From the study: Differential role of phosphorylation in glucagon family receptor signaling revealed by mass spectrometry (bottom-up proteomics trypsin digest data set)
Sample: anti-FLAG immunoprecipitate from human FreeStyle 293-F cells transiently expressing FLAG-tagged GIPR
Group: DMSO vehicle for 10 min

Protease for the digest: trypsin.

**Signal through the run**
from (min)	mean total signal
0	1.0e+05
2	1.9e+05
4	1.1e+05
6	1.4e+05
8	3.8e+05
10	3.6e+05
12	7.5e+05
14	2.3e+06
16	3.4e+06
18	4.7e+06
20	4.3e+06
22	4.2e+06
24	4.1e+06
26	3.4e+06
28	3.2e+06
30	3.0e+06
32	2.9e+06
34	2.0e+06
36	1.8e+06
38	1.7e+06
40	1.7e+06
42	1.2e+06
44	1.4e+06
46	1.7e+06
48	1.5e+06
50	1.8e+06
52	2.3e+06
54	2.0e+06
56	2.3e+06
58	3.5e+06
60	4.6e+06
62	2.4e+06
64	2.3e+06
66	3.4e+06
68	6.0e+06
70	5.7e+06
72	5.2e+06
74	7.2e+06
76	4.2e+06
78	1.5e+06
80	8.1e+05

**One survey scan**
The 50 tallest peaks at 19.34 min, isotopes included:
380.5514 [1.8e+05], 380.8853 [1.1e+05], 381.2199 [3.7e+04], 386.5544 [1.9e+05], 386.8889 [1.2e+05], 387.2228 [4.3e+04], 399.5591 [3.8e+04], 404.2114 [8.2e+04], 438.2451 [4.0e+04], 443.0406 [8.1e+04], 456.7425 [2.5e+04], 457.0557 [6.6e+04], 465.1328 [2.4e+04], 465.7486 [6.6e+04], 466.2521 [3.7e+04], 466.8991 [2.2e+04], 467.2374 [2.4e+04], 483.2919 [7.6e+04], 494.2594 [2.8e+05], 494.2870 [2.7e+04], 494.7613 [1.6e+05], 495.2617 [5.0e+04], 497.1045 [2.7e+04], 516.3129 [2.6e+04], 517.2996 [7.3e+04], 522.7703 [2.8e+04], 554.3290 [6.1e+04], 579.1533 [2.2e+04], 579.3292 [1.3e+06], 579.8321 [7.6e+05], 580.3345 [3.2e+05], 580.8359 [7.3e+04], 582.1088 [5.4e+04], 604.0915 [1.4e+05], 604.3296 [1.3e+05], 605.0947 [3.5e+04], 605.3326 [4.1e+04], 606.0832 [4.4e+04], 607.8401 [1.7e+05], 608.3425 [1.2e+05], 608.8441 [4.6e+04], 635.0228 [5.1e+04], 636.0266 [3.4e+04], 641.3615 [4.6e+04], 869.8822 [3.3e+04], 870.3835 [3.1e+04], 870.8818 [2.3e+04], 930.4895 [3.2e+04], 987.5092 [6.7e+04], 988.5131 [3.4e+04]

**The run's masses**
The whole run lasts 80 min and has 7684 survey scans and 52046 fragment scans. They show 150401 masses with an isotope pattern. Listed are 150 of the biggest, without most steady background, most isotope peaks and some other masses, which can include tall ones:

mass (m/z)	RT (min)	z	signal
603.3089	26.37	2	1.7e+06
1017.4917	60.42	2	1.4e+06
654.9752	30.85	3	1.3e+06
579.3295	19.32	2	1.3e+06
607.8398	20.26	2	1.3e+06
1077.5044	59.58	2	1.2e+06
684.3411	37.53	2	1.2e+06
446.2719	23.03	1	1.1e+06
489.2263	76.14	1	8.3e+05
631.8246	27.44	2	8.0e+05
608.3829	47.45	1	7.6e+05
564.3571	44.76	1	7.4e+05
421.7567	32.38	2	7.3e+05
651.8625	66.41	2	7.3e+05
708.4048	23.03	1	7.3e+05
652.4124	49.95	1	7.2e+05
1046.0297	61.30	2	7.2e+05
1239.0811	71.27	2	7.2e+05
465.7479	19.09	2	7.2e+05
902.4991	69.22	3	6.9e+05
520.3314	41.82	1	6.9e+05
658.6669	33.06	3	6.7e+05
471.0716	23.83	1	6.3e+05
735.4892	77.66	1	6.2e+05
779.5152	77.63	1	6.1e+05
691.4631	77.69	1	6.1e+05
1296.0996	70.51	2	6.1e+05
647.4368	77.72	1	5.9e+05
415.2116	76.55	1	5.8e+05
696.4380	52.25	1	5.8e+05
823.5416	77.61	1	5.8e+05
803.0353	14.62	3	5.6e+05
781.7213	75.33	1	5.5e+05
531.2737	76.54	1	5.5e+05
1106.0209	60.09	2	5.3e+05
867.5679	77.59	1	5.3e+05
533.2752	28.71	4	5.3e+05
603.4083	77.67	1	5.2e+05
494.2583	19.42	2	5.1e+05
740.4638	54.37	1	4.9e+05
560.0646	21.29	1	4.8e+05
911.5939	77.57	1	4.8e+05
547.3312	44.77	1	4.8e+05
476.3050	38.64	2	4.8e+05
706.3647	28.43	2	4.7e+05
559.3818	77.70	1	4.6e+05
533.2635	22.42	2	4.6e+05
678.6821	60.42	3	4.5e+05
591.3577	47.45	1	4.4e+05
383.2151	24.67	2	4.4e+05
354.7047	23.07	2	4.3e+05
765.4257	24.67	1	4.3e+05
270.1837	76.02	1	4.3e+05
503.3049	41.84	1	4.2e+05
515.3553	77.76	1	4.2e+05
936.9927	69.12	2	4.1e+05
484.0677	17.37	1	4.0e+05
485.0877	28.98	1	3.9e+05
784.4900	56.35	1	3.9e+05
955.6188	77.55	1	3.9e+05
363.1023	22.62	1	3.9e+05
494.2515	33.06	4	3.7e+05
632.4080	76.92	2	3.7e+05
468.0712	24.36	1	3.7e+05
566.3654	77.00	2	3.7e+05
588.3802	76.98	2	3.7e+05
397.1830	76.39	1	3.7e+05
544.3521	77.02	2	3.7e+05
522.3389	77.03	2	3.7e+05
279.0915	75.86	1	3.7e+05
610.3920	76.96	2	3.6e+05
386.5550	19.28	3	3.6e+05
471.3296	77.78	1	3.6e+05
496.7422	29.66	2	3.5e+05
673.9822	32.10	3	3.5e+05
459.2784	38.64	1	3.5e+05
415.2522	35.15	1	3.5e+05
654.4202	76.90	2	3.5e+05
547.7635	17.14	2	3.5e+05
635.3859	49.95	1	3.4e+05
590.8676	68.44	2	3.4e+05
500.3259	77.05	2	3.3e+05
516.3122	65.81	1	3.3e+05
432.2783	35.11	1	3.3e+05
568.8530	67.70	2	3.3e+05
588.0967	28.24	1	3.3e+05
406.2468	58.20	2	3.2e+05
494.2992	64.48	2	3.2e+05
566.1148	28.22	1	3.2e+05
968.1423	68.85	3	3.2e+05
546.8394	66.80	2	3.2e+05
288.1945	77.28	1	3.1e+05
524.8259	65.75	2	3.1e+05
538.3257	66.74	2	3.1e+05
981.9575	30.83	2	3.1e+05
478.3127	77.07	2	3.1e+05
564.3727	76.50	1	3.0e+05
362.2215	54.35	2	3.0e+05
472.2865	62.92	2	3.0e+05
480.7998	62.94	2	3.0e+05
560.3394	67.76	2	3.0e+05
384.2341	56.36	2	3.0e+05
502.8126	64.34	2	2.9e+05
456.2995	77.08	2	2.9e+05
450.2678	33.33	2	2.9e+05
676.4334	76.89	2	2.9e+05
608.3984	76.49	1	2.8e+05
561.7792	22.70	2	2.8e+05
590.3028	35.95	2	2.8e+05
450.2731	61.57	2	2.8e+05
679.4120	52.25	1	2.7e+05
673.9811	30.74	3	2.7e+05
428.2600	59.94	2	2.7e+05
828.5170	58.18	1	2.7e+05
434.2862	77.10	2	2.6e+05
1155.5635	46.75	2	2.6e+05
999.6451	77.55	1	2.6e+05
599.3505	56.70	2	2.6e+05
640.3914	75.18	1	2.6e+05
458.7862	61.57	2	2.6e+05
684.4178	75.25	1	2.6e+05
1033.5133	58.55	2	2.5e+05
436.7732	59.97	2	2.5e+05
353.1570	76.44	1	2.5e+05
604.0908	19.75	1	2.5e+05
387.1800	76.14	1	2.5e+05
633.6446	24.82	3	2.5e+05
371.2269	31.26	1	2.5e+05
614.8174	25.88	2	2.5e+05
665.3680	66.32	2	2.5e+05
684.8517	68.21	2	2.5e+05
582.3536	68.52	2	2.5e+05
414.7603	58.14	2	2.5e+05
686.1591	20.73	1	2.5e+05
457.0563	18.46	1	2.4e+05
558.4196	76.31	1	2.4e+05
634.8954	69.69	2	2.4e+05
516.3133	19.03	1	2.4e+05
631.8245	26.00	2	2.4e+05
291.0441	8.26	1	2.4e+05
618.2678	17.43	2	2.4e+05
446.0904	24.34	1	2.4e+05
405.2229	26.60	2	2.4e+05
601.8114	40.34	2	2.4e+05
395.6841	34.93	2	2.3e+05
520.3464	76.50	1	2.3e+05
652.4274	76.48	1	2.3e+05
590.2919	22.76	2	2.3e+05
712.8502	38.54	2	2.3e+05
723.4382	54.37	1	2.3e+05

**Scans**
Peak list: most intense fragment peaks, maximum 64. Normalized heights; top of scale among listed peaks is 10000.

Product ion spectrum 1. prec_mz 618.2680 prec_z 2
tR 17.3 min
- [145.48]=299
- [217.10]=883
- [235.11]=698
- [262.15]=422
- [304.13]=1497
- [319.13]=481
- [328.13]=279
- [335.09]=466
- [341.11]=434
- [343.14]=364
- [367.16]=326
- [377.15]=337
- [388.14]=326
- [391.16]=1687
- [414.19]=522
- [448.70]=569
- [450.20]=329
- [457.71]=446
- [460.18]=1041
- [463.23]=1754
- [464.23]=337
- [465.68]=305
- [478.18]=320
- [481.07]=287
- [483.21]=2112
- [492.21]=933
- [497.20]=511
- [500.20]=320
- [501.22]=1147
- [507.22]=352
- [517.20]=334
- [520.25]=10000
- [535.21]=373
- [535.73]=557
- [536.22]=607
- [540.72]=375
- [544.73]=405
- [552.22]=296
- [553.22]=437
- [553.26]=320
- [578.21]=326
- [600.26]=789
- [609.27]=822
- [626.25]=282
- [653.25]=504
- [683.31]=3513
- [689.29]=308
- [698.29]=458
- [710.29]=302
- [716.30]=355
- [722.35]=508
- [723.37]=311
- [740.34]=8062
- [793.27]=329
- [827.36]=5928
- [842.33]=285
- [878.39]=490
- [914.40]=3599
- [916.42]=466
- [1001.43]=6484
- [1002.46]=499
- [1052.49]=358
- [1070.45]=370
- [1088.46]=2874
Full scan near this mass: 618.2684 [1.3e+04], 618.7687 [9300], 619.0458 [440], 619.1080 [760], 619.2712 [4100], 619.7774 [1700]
Shortlist:
1) FSSSSGYGGGSSR [99%]
Protein: Keratin, type I cytoskeletal 9 (KRT9, P35527) (or a close relative), a common contaminant
Fragment annotation: [(262.15, "y2"), (463.23, "y5"), (520.25, "y6"), (683.31, "y7"), (740.34, "y8"), (827.36, "y9"), (414.19, "y9^2"), (914.40, "y10"), (457.71, "y10^2"), (1001.43, "y11"), (501.22, "y11^2"), (1088.46, "y12"), (544.73, "y12^2"), (235.11, "b2"), (553.22, "b6"), (716.30, "b7"), (448.70, "y10-H2O^2"), (492.21, "y11-H2O^2"), (1070.45, "y12-H2O"), (535.73, "y12-H2O^2"), (536.22, "y12-NH3^2"), (217.10, "b2-H2O"), (304.13, "b3-H2O"), (391.16, "b4-H2O"), (535.21, "b6-H2O"), (698.29, "b7-H2O"), (609.27, "p-H2O^2"), (319.13, "SSSG internal")]

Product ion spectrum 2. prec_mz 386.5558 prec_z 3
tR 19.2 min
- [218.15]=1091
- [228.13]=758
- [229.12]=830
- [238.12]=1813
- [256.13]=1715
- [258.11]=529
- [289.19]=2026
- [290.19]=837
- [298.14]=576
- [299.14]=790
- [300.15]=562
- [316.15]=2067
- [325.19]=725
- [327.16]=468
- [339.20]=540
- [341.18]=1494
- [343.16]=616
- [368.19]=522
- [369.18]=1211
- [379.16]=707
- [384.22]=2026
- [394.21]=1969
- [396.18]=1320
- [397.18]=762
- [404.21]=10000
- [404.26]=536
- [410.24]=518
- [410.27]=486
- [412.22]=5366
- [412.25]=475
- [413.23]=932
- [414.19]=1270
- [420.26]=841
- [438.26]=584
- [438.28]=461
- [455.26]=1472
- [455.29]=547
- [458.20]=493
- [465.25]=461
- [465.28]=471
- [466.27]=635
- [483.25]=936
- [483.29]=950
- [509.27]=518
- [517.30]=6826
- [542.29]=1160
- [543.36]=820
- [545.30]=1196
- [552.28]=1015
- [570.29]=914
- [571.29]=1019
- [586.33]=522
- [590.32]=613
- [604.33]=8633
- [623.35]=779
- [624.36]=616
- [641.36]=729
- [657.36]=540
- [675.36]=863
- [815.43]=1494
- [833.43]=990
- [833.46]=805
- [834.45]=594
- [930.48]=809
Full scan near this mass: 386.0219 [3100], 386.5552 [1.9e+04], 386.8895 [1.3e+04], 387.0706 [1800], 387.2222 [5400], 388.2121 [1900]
Shortlist:
1) VKPSAASIDAAK [99%]
Protein: Streptavidin (P22629, Streptomyces avidinii), a common contaminant
Fragment annotation: [(218.15, "y2"), (289.19, "y3"), (404.21, "y4"), (517.30, "y5"), (604.33, "y6"), (675.36, "y7"), (833.43, "y9"), (930.48, "y10"), (412.25, "b4"), (483.29, "b5"), (641.36, "b7"), (586.33, "y6-H2O"), (657.36, "y7-H2O"), (815.43, "y9-H2O"), (465.28, "b5-H2O"), (466.27, "b5-NH3"), (623.35, "b7-H2O"), (455.29, "a5"), (238.12, "PSA-H2O internal"), (256.13, "PSA internal"), (298.14, "SID-H2O internal"), (300.15, "IDA internal"), (316.15, "SID internal"), (327.16, "PSAA internal"), (384.22, "KPSA internal"), (414.19, "PSAAS internal")]

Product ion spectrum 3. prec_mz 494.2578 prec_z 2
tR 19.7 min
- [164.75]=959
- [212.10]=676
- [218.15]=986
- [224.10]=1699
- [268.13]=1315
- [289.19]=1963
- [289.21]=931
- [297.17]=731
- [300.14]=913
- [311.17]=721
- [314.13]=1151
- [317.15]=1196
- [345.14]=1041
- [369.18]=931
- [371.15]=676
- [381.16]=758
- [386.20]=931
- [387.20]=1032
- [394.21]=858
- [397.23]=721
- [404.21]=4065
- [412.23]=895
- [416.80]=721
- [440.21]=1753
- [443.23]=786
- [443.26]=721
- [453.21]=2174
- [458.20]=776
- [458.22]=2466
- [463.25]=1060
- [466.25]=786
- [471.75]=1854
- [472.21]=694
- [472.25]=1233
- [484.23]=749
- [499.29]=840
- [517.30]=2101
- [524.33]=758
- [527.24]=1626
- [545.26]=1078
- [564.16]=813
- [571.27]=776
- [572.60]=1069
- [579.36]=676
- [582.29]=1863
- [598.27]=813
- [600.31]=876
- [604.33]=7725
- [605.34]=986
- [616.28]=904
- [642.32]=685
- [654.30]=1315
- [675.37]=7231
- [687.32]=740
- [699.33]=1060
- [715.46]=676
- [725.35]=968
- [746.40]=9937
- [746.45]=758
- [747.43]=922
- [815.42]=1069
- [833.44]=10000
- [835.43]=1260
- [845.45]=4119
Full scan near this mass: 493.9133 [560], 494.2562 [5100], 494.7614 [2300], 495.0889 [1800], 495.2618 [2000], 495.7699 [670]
Shortlist:
1) QAAEALDAAK [90%]
Protein: Intestinal-type alkaline phosphatase (ALPI, P09923)
Fragment annotation: [(218.15, "y2"), (289.19, "y3"), (404.21, "y4"), (517.30, "y5"), (699.33, "b7"), (386.20, "y4-H2O"), (499.29, "y5-H2O"), (453.21, "b5-H2O")]

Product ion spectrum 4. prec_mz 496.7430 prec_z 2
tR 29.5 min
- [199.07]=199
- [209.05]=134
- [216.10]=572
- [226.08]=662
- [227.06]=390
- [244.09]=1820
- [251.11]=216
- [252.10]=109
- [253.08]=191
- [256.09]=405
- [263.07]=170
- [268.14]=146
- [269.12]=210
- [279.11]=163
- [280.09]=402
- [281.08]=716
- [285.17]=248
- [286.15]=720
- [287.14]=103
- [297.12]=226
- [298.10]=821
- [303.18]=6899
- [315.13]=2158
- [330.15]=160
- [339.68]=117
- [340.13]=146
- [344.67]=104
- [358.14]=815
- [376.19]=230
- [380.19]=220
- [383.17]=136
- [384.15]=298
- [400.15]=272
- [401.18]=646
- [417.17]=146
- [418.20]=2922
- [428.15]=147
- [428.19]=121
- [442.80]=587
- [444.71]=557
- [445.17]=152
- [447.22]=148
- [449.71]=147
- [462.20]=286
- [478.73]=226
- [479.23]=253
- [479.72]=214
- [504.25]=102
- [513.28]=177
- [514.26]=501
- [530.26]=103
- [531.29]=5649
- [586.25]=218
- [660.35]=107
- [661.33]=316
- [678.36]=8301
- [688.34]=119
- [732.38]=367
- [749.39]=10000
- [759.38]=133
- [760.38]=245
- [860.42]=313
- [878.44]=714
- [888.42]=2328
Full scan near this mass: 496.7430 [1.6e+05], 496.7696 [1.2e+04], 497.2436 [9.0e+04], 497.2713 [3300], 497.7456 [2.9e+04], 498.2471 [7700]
Shortlist:
1) NEAFLDQR [99%]
Protein: Gastric inhibitory polypeptide receptor (GIPR, P48546)
Fragment annotation: [(303.18, "y2"), (418.20, "y3"), (531.29, "y4"), (678.36, "y5"), (339.68, "y5^2"), (749.39, "y6"), (878.44, "y7"), (244.09, "b2"), (315.13, "b3"), (462.20, "b4"), (285.17, "y2-H2O"), (286.15, "y2-NH3"), (401.18, "y3-NH3"), (513.28, "y4-H2O"), (514.26, "y4-NH3"), (661.33, "y5-NH3"), (732.38, "y6-NH3"), (860.42, "y7-H2O"), (226.08, "b2-H2O"), (227.06, "b2-NH3"), (297.12, "b3-H2O"), (298.10, "b3-NH3"), (445.17, "b4-NH3"), (216.10, "a2"), (287.14, "a3"), (447.22, "AFLD internal"), (504.25, "FLDQ internal")]

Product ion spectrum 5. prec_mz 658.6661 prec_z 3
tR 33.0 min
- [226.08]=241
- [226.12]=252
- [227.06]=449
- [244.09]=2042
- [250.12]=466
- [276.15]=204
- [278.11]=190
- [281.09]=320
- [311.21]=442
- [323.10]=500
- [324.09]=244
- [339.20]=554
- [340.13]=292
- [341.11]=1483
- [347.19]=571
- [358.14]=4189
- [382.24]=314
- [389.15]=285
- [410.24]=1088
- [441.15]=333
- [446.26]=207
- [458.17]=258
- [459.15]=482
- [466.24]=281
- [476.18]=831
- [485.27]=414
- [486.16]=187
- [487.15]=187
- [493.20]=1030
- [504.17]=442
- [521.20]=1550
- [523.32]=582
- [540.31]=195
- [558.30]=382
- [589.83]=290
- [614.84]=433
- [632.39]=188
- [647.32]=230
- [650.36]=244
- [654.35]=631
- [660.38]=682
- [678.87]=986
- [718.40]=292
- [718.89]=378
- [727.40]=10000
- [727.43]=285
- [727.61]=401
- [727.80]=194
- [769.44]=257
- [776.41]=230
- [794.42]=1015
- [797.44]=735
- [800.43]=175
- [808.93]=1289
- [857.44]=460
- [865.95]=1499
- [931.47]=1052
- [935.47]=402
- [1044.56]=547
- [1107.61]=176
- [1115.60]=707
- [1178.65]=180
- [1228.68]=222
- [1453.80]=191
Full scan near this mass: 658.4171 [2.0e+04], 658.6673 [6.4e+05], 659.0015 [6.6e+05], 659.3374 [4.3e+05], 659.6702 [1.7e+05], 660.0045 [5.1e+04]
Shortlist:
1) DQNYPGAIAIHHPNVAEK [99%]
Protein: Protease 1 (P15636, Achromobacter lyticus), a common contaminant
Fragment annotation: [(276.15, "y2"), (347.19, "y3"), (446.26, "y4"), (794.42, "y7"), (931.47, "y8"), (466.24, "y8^2"), (1044.56, "y9"), (1115.60, "y10"), (558.30, "y10^2"), (1228.68, "y11"), (614.84, "y11^2"), (650.36, "y12^2"), (678.87, "y13^2"), (1453.80, "y14"), (727.40, "y14^2"), (808.93, "y15^2"), (865.95, "y16^2"), (244.09, "b2"), (358.14, "b3"), (521.20, "b4"), (776.41, "y7-H2O"), (718.40, "y14-H2O^2"), (857.44, "y16-NH3^2"), (226.08, "b2-H2O"), (227.06, "b2-NH3"), (340.13, "b3-H2O"), (341.11, "b3-NH3"), (504.17, "b4-NH3"), (493.20, "a4"), (226.12, "PGA internal"), (250.12, "NY-CO internal"), (278.11, "NY internal"), (339.20, "PGAI internal"), (410.24, "PGAIA internal"), (523.32, "PGAIAI internal"), (718.89, "y14-H2O^2 isotope")]

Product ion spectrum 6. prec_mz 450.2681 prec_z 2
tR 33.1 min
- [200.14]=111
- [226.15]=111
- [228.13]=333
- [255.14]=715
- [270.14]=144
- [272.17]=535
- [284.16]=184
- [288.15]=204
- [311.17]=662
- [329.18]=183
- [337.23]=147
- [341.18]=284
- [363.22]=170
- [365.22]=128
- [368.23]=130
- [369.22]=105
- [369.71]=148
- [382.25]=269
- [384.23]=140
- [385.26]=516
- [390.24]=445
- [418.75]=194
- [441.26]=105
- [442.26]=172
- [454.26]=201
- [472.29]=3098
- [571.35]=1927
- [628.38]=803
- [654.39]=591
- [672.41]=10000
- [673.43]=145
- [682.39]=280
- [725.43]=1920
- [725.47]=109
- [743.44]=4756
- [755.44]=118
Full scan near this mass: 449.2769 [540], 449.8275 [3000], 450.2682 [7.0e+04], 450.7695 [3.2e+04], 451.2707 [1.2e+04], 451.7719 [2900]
Shortlist:
1) [Carbamidomethyl]-VATVSLPR [85%]
Protein: Trypsin (P00761, Sus scrofa), a common contaminant
Fragment annotation: [(272.17, "y2"), (385.26, "y3"), (472.29, "y4"), (571.35, "y5"), (672.41, "y6"), (743.44, "y7"), (228.13, "b2"), (329.18, "b3"), (628.38, "b6"), (725.43, "b7"), (255.14, "y2-NH3"), (368.23, "y3-NH3"), (654.39, "y6-H2O"), (363.22, "y7-H2O^2"), (311.17, "b3-H2O"), (200.14, "a2"), (441.26, "p-H2O^2"), (288.15, "TVS internal")]

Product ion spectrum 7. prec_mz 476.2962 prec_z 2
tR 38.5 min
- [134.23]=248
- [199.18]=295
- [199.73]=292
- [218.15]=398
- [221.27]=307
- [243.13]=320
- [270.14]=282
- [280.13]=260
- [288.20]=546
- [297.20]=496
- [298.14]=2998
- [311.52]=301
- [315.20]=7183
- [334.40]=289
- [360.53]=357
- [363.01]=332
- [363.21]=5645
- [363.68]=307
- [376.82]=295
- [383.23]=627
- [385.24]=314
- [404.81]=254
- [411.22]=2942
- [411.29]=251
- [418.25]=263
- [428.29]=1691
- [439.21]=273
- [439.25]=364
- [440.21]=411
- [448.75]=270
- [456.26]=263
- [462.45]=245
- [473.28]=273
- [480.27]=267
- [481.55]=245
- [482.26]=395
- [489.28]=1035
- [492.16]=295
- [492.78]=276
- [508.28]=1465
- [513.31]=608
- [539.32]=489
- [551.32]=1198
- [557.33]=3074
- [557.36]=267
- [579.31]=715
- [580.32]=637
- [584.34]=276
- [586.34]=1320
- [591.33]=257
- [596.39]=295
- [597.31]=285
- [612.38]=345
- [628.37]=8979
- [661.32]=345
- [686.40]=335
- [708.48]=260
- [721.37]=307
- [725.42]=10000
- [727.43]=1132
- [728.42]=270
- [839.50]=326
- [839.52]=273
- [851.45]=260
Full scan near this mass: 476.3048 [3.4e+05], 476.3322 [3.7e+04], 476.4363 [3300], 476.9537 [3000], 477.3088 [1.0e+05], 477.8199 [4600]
Shortlist:
1) LLPAELPAK [99%]
Protein: DNA-dependent protein kinase catalytic subunit (PRKDC, P78527)
Fragment annotation: [(218.15, "y2"), (315.20, "y3"), (428.29, "y4"), (557.33, "y5"), (628.37, "y6"), (725.42, "y7"), (363.21, "y7^2"), (539.32, "y5-H2O"), (199.18, "a2"), (243.13, "EL internal"), (280.13, "PAE-H2O internal"), (298.14, "PAE internal"), (411.22, "LPAE internal"), (508.28, "PAELP internal"), (579.31, "PAELPA internal")]

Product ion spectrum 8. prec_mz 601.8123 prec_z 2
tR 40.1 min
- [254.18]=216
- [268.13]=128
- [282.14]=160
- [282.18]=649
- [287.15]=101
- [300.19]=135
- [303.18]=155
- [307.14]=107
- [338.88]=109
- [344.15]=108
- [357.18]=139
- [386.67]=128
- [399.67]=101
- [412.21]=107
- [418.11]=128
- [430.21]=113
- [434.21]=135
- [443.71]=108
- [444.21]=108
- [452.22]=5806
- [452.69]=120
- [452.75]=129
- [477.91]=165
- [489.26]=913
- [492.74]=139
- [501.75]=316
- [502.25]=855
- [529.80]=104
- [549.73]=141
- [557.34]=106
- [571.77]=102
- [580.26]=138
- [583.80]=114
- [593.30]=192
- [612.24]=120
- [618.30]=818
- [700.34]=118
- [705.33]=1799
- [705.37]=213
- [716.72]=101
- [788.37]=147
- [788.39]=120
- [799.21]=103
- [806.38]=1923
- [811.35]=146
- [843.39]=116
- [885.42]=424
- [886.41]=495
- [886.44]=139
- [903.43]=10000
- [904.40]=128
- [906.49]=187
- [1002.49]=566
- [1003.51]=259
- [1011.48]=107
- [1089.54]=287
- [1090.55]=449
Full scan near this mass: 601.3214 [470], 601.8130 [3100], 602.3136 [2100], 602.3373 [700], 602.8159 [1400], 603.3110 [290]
Shortlist:
1) LSVPTSEWQR [99%]
Fragment annotation: [(303.18, "y2"), (489.26, "y3"), (618.30, "y4"), (705.33, "y5"), (806.38, "y6"), (903.43, "y7"), (452.22, "y7^2"), (1002.49, "y8"), (501.75, "y8^2"), (1089.54, "y9"), (300.19, "b3"), (788.37, "y6-H2O"), (885.42, "y7-H2O"), (886.41, "y7-NH3"), (443.71, "y7-NH3^2"), (492.74, "y8-H2O^2"), (282.18, "b3-H2O"), (1011.48, "b9-NH3"), (593.30, "p-NH3^2"), (444.21, "y7-NH3^2 isotope")]

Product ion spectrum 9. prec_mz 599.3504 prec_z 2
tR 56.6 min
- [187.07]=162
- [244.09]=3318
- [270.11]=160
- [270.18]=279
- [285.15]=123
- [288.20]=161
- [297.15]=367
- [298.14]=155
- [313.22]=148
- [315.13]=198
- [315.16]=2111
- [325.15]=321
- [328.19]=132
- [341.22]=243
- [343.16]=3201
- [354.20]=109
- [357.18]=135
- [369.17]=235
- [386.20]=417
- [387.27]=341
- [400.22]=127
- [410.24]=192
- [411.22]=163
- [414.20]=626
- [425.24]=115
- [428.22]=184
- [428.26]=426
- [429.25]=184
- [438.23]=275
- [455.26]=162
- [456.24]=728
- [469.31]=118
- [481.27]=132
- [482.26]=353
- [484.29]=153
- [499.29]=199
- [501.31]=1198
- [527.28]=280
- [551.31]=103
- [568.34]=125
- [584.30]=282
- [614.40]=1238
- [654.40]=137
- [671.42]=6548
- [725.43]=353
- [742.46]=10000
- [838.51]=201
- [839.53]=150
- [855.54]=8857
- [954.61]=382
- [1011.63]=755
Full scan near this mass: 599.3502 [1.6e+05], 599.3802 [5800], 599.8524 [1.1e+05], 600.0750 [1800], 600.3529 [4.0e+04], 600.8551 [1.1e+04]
Shortlist:
1) DAGVIAGLNVLR [99%]
Protein: Heat shock 70 kDa protein 1A (HSPA1A, P0DMV8) (or a close relative)
Fragment annotation: [(288.20, "y2"), (387.27, "y3"), (501.31, "y4"), (614.40, "y5"), (671.42, "y6"), (742.46, "y7"), (855.54, "y8"), (954.61, "y9"), (1011.63, "y10"), (187.07, "b2"), (244.09, "b3"), (343.16, "b4"), (456.24, "b5"), (527.28, "b6"), (584.30, "b7"), (484.29, "y4-NH3"), (654.40, "y6-NH3"), (725.43, "y7-NH3"), (838.51, "y8-NH3"), (325.15, "b4-H2O"), (438.23, "b5-H2O"), (315.16, "a4"), (499.29, "a6"), (270.18, "GVI internal")]

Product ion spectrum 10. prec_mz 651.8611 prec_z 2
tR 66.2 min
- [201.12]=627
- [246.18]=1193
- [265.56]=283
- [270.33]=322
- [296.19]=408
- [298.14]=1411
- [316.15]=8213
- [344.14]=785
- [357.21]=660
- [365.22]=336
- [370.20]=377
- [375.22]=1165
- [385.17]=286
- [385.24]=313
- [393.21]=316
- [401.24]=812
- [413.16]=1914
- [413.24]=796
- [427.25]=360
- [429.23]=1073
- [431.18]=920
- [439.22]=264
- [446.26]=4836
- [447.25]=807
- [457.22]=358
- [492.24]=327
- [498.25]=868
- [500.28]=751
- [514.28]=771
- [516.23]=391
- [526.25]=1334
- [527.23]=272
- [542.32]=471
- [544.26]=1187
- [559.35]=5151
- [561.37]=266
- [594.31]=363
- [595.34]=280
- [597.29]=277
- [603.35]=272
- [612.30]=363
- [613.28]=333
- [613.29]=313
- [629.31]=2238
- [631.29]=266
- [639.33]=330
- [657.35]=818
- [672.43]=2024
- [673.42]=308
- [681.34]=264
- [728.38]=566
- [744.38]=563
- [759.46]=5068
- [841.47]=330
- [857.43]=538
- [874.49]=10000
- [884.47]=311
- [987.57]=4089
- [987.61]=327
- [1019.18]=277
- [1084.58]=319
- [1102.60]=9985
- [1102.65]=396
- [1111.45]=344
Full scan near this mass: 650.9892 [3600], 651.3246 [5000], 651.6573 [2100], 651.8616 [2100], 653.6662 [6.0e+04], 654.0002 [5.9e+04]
Shortlist:
1) SLDLDSIIAEVK [99%]
Protein: Keratin, type II cytoskeletal 1 (KRT1, P04264) (or a close relative), a common contaminant
Fragment annotation: [(246.18, "y2"), (375.22, "y3"), (446.26, "y4"), (559.35, "y5"), (672.43, "y6"), (759.46, "y7"), (874.49, "y8"), (987.57, "y9"), (1102.60, "y10"), (201.12, "b2"), (316.15, "b3"), (429.23, "b4"), (544.26, "b5"), (631.29, "b6"), (744.38, "b7"), (357.21, "y3-H2O"), (542.32, "y5-NH3"), (1084.58, "y10-H2O"), (298.14, "b3-H2O"), (526.25, "b5-H2O"), (613.28, "b6-H2O"), (401.24, "a4"), (344.14, "DLD internal"), (385.24, "SIIA internal"), (413.24, "IAEV internal"), (431.18, "DLDS internal")]

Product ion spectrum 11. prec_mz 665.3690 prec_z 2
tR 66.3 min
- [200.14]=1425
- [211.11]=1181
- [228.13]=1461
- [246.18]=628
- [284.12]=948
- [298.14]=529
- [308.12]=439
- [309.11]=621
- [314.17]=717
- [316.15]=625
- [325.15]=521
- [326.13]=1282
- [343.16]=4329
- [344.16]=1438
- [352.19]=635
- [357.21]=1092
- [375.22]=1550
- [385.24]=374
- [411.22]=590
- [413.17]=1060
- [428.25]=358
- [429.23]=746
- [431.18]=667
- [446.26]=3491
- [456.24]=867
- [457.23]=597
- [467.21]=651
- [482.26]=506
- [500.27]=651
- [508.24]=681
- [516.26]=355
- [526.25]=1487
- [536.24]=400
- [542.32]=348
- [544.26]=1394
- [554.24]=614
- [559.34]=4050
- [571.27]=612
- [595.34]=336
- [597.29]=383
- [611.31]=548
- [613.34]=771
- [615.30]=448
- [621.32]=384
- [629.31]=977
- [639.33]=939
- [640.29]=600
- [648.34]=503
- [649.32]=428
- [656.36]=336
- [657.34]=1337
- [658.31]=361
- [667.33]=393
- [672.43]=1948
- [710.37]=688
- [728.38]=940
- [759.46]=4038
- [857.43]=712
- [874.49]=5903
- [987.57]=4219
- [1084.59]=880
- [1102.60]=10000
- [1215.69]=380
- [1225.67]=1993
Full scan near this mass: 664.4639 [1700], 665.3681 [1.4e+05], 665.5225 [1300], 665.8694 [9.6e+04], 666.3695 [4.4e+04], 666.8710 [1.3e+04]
Shortlist:
1) NLDLDSIIAEVK [99%]
Protein: Keratin, type II cytoskeletal 2 epidermal (KRT2, P35908) (or a close relative), a common contaminant
Fragment annotation: [(246.18, "y2"), (375.22, "y3"), (446.26, "y4"), (559.34, "y5"), (672.43, "y6"), (759.46, "y7"), (874.49, "y8"), (987.57, "y9"), (1102.60, "y10"), (1215.69, "y11"), (228.13, "b2"), (343.16, "b3"), (456.24, "b4"), (571.27, "b5"), (658.31, "b6"), (357.21, "y3-H2O"), (428.25, "y4-H2O"), (429.23, "y4-NH3"), (542.32, "y5-NH3"), (1084.59, "y10-H2O"), (211.11, "b2-NH3"), (325.15, "b3-H2O"), (326.13, "b3-NH3"), (554.24, "b5-NH3"), (640.29, "b6-H2O"), (200.14, "a2"), (656.36, "p-H2O^2"), (298.14, "LDS-H2O internal"), (314.17, "IAE internal"), (316.15, "LDS internal"), (385.24, "SIIA internal"), (431.18, "DLDS internal"), (457.23, "LDLD internal")]

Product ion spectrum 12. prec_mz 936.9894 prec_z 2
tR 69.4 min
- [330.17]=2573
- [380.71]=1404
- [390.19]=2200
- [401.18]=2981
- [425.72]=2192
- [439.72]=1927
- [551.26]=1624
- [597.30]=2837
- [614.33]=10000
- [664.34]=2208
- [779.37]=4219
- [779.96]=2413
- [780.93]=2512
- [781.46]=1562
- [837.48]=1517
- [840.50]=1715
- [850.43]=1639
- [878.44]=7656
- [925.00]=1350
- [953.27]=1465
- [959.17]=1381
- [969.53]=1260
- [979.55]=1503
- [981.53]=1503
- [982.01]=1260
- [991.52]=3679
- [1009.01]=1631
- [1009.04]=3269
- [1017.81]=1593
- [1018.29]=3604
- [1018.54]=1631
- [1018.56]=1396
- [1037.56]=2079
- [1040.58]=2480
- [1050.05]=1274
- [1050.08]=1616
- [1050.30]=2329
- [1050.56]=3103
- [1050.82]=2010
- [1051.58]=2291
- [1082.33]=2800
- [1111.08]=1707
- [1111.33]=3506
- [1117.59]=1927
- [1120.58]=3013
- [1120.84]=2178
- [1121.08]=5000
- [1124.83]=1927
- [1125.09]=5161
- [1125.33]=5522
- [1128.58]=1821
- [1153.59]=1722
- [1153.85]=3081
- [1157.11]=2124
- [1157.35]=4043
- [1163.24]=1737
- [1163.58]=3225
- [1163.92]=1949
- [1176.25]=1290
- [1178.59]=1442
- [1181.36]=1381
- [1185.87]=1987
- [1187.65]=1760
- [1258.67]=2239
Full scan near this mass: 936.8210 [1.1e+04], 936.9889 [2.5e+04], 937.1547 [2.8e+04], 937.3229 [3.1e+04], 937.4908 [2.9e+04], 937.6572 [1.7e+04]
Shortlist:
1) TIDWVAFAEIIPQNQK [90%]
Protein: ATP synthase peripheral stalk subunit d, mitochondrial (ATP5PD, O75947)
Fragment annotation: [(614.33, "y5"), (840.50, "y7"), (969.53, "y8"), (1040.58, "y9"), (1187.65, "y10"), (1258.67, "y11"), (330.17, "b3"), (1128.58, "b10-H2O")]

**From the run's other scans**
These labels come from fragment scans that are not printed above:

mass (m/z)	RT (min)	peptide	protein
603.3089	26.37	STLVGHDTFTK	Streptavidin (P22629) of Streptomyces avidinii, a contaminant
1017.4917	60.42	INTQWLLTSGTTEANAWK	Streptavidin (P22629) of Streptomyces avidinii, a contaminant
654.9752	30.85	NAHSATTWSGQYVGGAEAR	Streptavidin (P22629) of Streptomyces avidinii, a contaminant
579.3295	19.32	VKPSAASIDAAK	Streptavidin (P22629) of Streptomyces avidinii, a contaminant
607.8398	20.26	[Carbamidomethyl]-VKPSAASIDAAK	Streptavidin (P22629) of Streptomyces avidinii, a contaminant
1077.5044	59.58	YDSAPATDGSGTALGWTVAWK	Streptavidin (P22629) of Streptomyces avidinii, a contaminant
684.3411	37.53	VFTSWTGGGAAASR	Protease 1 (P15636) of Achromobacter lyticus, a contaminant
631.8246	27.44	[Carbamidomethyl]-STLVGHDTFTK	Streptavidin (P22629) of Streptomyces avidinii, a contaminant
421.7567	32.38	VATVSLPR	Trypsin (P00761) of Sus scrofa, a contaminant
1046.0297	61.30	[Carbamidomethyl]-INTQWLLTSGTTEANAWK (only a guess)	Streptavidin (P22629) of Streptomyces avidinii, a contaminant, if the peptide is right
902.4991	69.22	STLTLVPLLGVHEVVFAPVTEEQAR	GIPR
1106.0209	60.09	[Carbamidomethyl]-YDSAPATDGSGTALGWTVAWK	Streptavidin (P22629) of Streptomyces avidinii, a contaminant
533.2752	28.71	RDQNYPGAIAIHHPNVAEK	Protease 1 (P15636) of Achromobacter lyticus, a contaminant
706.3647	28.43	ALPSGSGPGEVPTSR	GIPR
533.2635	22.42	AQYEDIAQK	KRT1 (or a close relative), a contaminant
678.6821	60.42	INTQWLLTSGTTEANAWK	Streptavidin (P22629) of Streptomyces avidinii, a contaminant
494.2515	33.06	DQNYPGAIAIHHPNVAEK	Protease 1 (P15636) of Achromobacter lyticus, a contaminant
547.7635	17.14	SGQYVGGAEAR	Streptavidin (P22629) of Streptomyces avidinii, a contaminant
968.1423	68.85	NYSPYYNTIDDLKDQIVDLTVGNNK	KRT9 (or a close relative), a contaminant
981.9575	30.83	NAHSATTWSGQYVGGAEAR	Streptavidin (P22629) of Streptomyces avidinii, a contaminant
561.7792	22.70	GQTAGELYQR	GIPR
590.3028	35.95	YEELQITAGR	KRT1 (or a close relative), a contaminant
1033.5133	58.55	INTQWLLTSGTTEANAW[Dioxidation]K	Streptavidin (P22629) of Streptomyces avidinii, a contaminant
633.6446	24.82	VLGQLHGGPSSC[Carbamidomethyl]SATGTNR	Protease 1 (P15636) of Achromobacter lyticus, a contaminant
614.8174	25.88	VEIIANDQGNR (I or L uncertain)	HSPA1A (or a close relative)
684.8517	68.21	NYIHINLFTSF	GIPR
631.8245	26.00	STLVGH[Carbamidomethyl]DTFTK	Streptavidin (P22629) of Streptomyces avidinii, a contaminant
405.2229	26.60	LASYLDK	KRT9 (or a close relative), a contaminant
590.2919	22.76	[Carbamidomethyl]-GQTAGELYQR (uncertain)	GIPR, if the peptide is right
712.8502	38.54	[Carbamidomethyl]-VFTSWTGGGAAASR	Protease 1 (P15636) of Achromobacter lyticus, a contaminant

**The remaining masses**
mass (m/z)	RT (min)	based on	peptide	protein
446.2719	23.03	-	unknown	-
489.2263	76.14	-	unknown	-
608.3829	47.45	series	probably a PEG-type polymer or detergent, one of a series 44.026 Da apart in neutral mass	-
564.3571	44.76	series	probably a PEG-type polymer or detergent, one of a series 44.026 Da apart in neutral mass	-
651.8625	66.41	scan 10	SLDLDSIIAEVK	KRT1 (or a close relative), a contaminant
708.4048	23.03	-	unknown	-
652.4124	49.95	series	probably a PEG-type polymer or detergent, one of a series 44.026 Da apart in neutral mass	-
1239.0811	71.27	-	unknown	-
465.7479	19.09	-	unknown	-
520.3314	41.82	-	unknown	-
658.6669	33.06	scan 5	DQNYPGAIAIHHPNVAEK	Protease 1 (P15636) of Achromobacter lyticus, a contaminant
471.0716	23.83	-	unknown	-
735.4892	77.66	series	probably a PEG-type polymer or detergent, one of a series 44.026 Da apart in neutral mass	-
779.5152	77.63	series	probably a PEG-type polymer or detergent, one of a series 44.026 Da apart in neutral mass	-
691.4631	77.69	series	probably a PEG-type polymer or detergent, one of a series 44.026 Da apart in neutral mass	-
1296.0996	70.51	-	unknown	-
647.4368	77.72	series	probably a PEG-type polymer or detergent, one of a series 44.026 Da apart in neutral mass	-
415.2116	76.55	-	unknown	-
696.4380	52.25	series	probably a PEG-type polymer or detergent, one of a series 44.026 Da apart in neutral mass	-
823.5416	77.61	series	probably a PEG-type polymer or detergent, one of a series 44.026 Da apart in neutral mass	-
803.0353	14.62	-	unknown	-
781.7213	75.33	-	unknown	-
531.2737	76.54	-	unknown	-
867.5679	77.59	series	probably a PEG-type polymer or detergent, one of a series 44.026 Da apart in neutral mass	-
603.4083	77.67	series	probably a PEG-type polymer or detergent, one of a series 44.026 Da apart in neutral mass	-
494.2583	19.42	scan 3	QAAEALDAAK	ALPI
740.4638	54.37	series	probably a PEG-type polymer or detergent, one of a series 44.026 Da apart in neutral mass	-
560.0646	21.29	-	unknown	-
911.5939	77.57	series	probably a PEG-type polymer or detergent, one of a series 44.026 Da apart in neutral mass	-
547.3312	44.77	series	probably a PEG-type polymer or detergent, one of a series 44.026 Da apart in neutral mass	-
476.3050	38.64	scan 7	LLPAELPAK	PRKDC
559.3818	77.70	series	probably a PEG-type polymer or detergent, one of a series 44.026 Da apart in neutral mass	-
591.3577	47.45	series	probably a PEG-type polymer or detergent, one of a series 44.026 Da apart in neutral mass	-
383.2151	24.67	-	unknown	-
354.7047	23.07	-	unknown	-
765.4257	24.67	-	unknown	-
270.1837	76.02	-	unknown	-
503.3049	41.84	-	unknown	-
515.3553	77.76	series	probably a PEG-type polymer or detergent, one of a series 44.026 Da apart in neutral mass	-
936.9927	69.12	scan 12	TIDWVAFAEIIPQNQK	ATP5PD
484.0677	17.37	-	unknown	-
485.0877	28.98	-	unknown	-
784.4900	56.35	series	probably a PEG-type polymer or detergent, one of a series 44.026 Da apart in neutral mass	-
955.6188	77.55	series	probably a PEG-type polymer or detergent, one of a series 44.026 Da apart in neutral mass	-
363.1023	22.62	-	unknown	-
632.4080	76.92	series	probably a PEG-type polymer or detergent, one of a series 44.026 Da apart in neutral mass	-
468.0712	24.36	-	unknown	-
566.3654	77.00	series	probably a PEG-type polymer or detergent, one of a series 44.026 Da apart in neutral mass	-
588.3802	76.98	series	probably a PEG-type polymer or detergent, one of a series 44.026 Da apart in neutral mass	-
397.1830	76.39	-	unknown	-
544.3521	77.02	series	probably a PEG-type polymer or detergent, one of a series 44.026 Da apart in neutral mass	-
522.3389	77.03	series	probably a PEG-type polymer or detergent, one of a series 44.026 Da apart in neutral mass	-
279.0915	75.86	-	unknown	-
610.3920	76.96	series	probably a PEG-type polymer or detergent, one of a series 44.026 Da apart in neutral mass	-
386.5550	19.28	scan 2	VKPSAASIDAAK	Streptavidin (P22629) of Streptomyces avidinii, a contaminant
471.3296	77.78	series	probably a PEG-type polymer or detergent, one of a series 44.026 Da apart in neutral mass	-
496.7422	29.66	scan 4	NEAFLDQR	GIPR
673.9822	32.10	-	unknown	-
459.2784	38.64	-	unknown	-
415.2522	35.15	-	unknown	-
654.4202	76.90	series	probably a PEG-type polymer or detergent, one of a series 44.026 Da apart in neutral mass	-
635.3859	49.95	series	probably a PEG-type polymer or detergent, one of a series 44.026 Da apart in neutral mass	-
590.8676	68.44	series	probably a PEG-type polymer or detergent, one of a series 44.026 Da apart in neutral mass	-
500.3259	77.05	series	probably a PEG-type polymer or detergent, one of a series 44.026 Da apart in neutral mass	-
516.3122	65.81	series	probably a PEG-type polymer or detergent, one of a series 44.026 Da apart in neutral mass	-
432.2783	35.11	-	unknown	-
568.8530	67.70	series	probably a PEG-type polymer or detergent, one of a series 44.026 Da apart in neutral mass	-
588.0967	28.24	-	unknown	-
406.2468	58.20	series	probably a PEG-type polymer or detergent, one of a series 44.026 Da apart in neutral mass	-
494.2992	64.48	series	probably a PEG-type polymer or detergent, one of a series 44.026 Da apart in neutral mass	-
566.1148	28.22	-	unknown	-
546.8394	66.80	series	probably a PEG-type polymer or detergent, one of a series 44.026 Da apart in neutral mass	-
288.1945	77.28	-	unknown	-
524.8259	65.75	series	probably a PEG-type polymer or detergent, one of a series 44.026 Da apart in neutral mass	-
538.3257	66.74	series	probably a PEG-type polymer or detergent, one of a series 44.026 Da apart in neutral mass	-
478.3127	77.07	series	probably a PEG-type polymer or detergent, one of a series 44.026 Da apart in neutral mass	-
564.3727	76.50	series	probably a PEG-type polymer or detergent, one of a series 44.026 Da apart in neutral mass	-
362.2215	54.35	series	probably a PEG-type polymer or detergent, one of a series 44.026 Da apart in neutral mass	-
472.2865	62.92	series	probably a PEG-type polymer or detergent, one of a series 44.026 Da apart in neutral mass	-
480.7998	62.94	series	probably a PEG-type polymer or detergent, one of a series 44.026 Da apart in neutral mass	-
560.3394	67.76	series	probably a PEG-type polymer or detergent, one of a series 44.026 Da apart in neutral mass	-
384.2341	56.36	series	probably a PEG-type polymer or detergent, one of a series 44.026 Da apart in neutral mass	-
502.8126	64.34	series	probably a PEG-type polymer or detergent, one of a series 44.026 Da apart in neutral mass	-
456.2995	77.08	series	probably a PEG-type polymer or detergent, one of a series 44.026 Da apart in neutral mass	-
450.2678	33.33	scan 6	[Carbamidomethyl]-VATVSLPR	Trypsin (P00761) of Sus scrofa, a contaminant
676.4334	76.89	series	probably a PEG-type polymer or detergent, one of a series 44.026 Da apart in neutral mass	-
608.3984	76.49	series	probably a PEG-type polymer or detergent, one of a series 44.026 Da apart in neutral mass	-
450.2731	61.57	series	probably a PEG-type polymer or detergent, one of a series 44.026 Da apart in neutral mass	-
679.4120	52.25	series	probably a PEG-type polymer or detergent, one of a series 44.026 Da apart in neutral mass	-
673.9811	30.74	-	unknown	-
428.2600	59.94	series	probably a PEG-type polymer or detergent, one of a series 44.026 Da apart in neutral mass	-
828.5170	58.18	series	probably a PEG-type polymer or detergent, one of a series 44.026 Da apart in neutral mass	-
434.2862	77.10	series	probably a PEG-type polymer or detergent, one of a series 44.026 Da apart in neutral mass	-
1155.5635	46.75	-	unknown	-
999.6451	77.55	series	probably a PEG-type polymer or detergent, one of a series 44.026 Da apart in neutral mass	-
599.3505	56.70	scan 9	DAGVIAGLNVLR	HSPA1A (or a close relative)
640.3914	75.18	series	probably a PEG-type polymer or detergent, one of a series 44.026 Da apart in neutral mass	-
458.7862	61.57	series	probably a PEG-type polymer or detergent, one of a series 44.026 Da apart in neutral mass	-
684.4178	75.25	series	probably a PEG-type polymer or detergent, one of a series 44.026 Da apart in neutral mass	-
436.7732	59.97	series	probably a PEG-type polymer or detergent, one of a series 44.026 Da apart in neutral mass	-
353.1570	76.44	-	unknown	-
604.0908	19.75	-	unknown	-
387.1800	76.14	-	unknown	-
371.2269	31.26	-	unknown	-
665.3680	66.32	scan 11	NLDLDSIIAEVK	KRT2 (or a close relative), a contaminant
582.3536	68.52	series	probably a PEG-type polymer or detergent, one of a series 44.026 Da apart in neutral mass	-
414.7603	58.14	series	probably a PEG-type polymer or detergent, one of a series 44.026 Da apart in neutral mass	-
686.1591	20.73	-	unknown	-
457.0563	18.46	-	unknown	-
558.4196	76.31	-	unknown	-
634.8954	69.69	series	probably a PEG-type polymer or detergent, one of a series 44.026 Da apart in neutral mass	-
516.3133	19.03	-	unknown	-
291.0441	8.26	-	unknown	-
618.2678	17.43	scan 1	FSSSSGYGGGSSR	KRT9 (or a close relative), a contaminant
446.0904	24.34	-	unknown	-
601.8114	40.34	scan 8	LSVPTSEWQR	-
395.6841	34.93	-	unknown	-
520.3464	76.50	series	probably a PEG-type polymer or detergent, one of a series 44.026 Da apart in neutral mass	-
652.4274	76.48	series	probably a PEG-type polymer or detergent, one of a series 44.026 Da apart in neutral mass	-
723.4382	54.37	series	probably a PEG-type polymer or detergent, one of a series 44.026 Da apart in neutral mass	-

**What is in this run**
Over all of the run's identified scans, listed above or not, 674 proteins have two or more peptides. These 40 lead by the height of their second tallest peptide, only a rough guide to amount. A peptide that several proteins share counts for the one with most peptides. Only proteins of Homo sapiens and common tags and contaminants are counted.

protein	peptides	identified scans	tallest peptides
Streptavidin (P22629, Streptomyces avidinii), a common contaminant	62	911	1.7e+06 1.4e+06 1.3e+06
Protease 1 (P15636, Achromobacter lyticus), a common contaminant	50	381	1.2e+06 6.7e+05 5.6e+05
Gastric inhibitory polypeptide receptor (GIPR, P48546)	48	207	6.9e+05 4.7e+05 3.5e+05
Keratin, type II cytoskeletal 1 (KRT1, P04264), a common contaminant	76	311	7.3e+05 4.6e+05 2.8e+05
Heat shock 70 kDa protein 1A (HSPA1A, P0DMV8)	61	393	2.6e+05 2.5e+05 2.3e+05
Keratin, type I cytoskeletal 9 (KRT9, P35527), a common contaminant	65	302	3.2e+05 2.4e+05 2.4e+05
Tubulin alpha-1A chain (TUBA1A, Q71U36) (or a close relative)	40	188	1.8e+05 1.7e+05 1.6e+05
Keratin, type II cytoskeletal 2 epidermal (KRT2, P35908), a common contaminant	57	182	2.5e+05 1.2e+05 1.1e+05
Actin, cytoplasmic 2 (ACTG1, P63261)	27	142	1.4e+05 1.2e+05 1.1e+05
Albumin (ALB, P02769, Bos taurus), a common contaminant	56	323	1.4e+05 1.1e+05 1.1e+05
Tubulin beta-4B chain (TUBB4B, P68371)	41	240	1.2e+05 1.1e+05 7.3e+04
Keratin, type I cytoskeletal 10 (KRT10, P13645), a common contaminant	48	157	1.4e+05 1.1e+05 8.4e+04
Ubiquitin-ribosomal protein eS31 fusion protein (RPS27A, P62979)	11	40	1.1e+05 9.8e+04 6.6e+04
Elongation factor 1-alpha 1 (EEF1A1, P68104) (or a close relative)	23	91	9.6e+04 9.1e+04 7.5e+04
Trypsin (P00761, Sus scrofa), a common contaminant	11	36	7.3e+05 9.1e+04 3.6e+04
Lipoamide acyltransferase component of branched-chain alpha-keto acid dehydrogenase complex, mitochondrial (DBT, P11182)	29	175	1.1e+05 8.9e+04 7.4e+04
Myosin light polypeptide 6 (MYL6, P60660)	10	46	7.1e+04 6.5e+04 6.2e+04
Methylcrotonoyl-CoA carboxylase beta chain, mitochondrial (MCCC2, Q9HCC0)	43	227	6.6e+04 6.3e+04 6.0e+04
Tubulin alpha-1B chain (TUBA1B, P68363) (or a close relative)	2	17	1.1e+05 5.6e+04
Dihydrolipoyllysine-residue acetyltransferase component of pyruvate dehydrogenase complex, mitochondrial (DLAT, P10515)	24	123	5.9e+04 5.4e+04 4.8e+04
BAG family molecular chaperone regulator 2 (BAG2, O95816)	17	50	6.4e+04 5.0e+04 4.6e+04
Small ribosomal subunit protein uS13 (RPS18, P62269)	12	58	7.2e+04 4.6e+04 4.4e+04
Tubulin beta chain (TUBB, P07437)	5	46	7.6e+04 4.5e+04 2.7e+04
Myosin-9 (MYH9, P35579)	122	404	4.4e+04 4.4e+04 4.3e+04
Myosin regulatory light chain 12A (MYL12A, P19105) (or a close relative)	10	50	4.7e+04 4.4e+04 3.5e+04
Small ribosomal subunit protein eS19 (RPS19, P39019)	10	33	4.9e+04 4.0e+04 3.2e+04
Keratin, type II cytoskeletal 5 (KRT5, P13647), a common contaminant	28	51	4.1e+04 3.9e+04 3.9e+04
Small ribosomal subunit protein eS25 (RPS25, P62851)	4	18	4.3e+04 3.9e+04 3.7e+04
Calmodulin-1 (CALM1, P0DP23)	8	23	4.5e+04 3.6e+04 3.1e+04
Sarcoplasmic/endoplasmic reticulum calcium ATPase 2 (ATP2A2, P16615)	48	145	3.7e+04 3.4e+04 2.8e+04
Vimentin (VIM, P08670)	31	90	8.8e+04 3.4e+04 2.3e+04
Hornerin (HRNR, Q86YZ3), a common contaminant	34	80	5.7e+04 3.4e+04 1.8e+04
Heterogeneous nuclear ribonucleoproteins C1/C2 (HNRNPC, P07910)	13	37	4.8e+04 3.4e+04 2.5e+04
Elongation factor 1-delta (EEF1D, P29692)	16	50	3.6e+04 3.1e+04 2.7e+04
Heat shock cognate 71 kDa protein (HSPA8, P11142)	30	100	3.0e+04 3.0e+04 2.7e+04
Large ribosomal subunit protein P2 (RPLP2, P05387)	7	28	4.5e+04 3.0e+04 1.9e+04
Propionyl-CoA carboxylase beta chain, mitochondrial (PCCB, P05166)	28	116	3.1e+04 2.9e+04 2.7e+04
Elongation factor 1-gamma (EEF1G, P26641)	31	105	4.6e+04 2.9e+04 2.5e+04
Splicing factor, proline- and glutamine-rich (SFPQ, P23246)	24	64	3.2e+04 2.9e+04 2.4e+04
Small ribosomal subunit protein eS7 (RPS7, P62081)	8	22	2.9e+04 2.8e+04 2.0e+04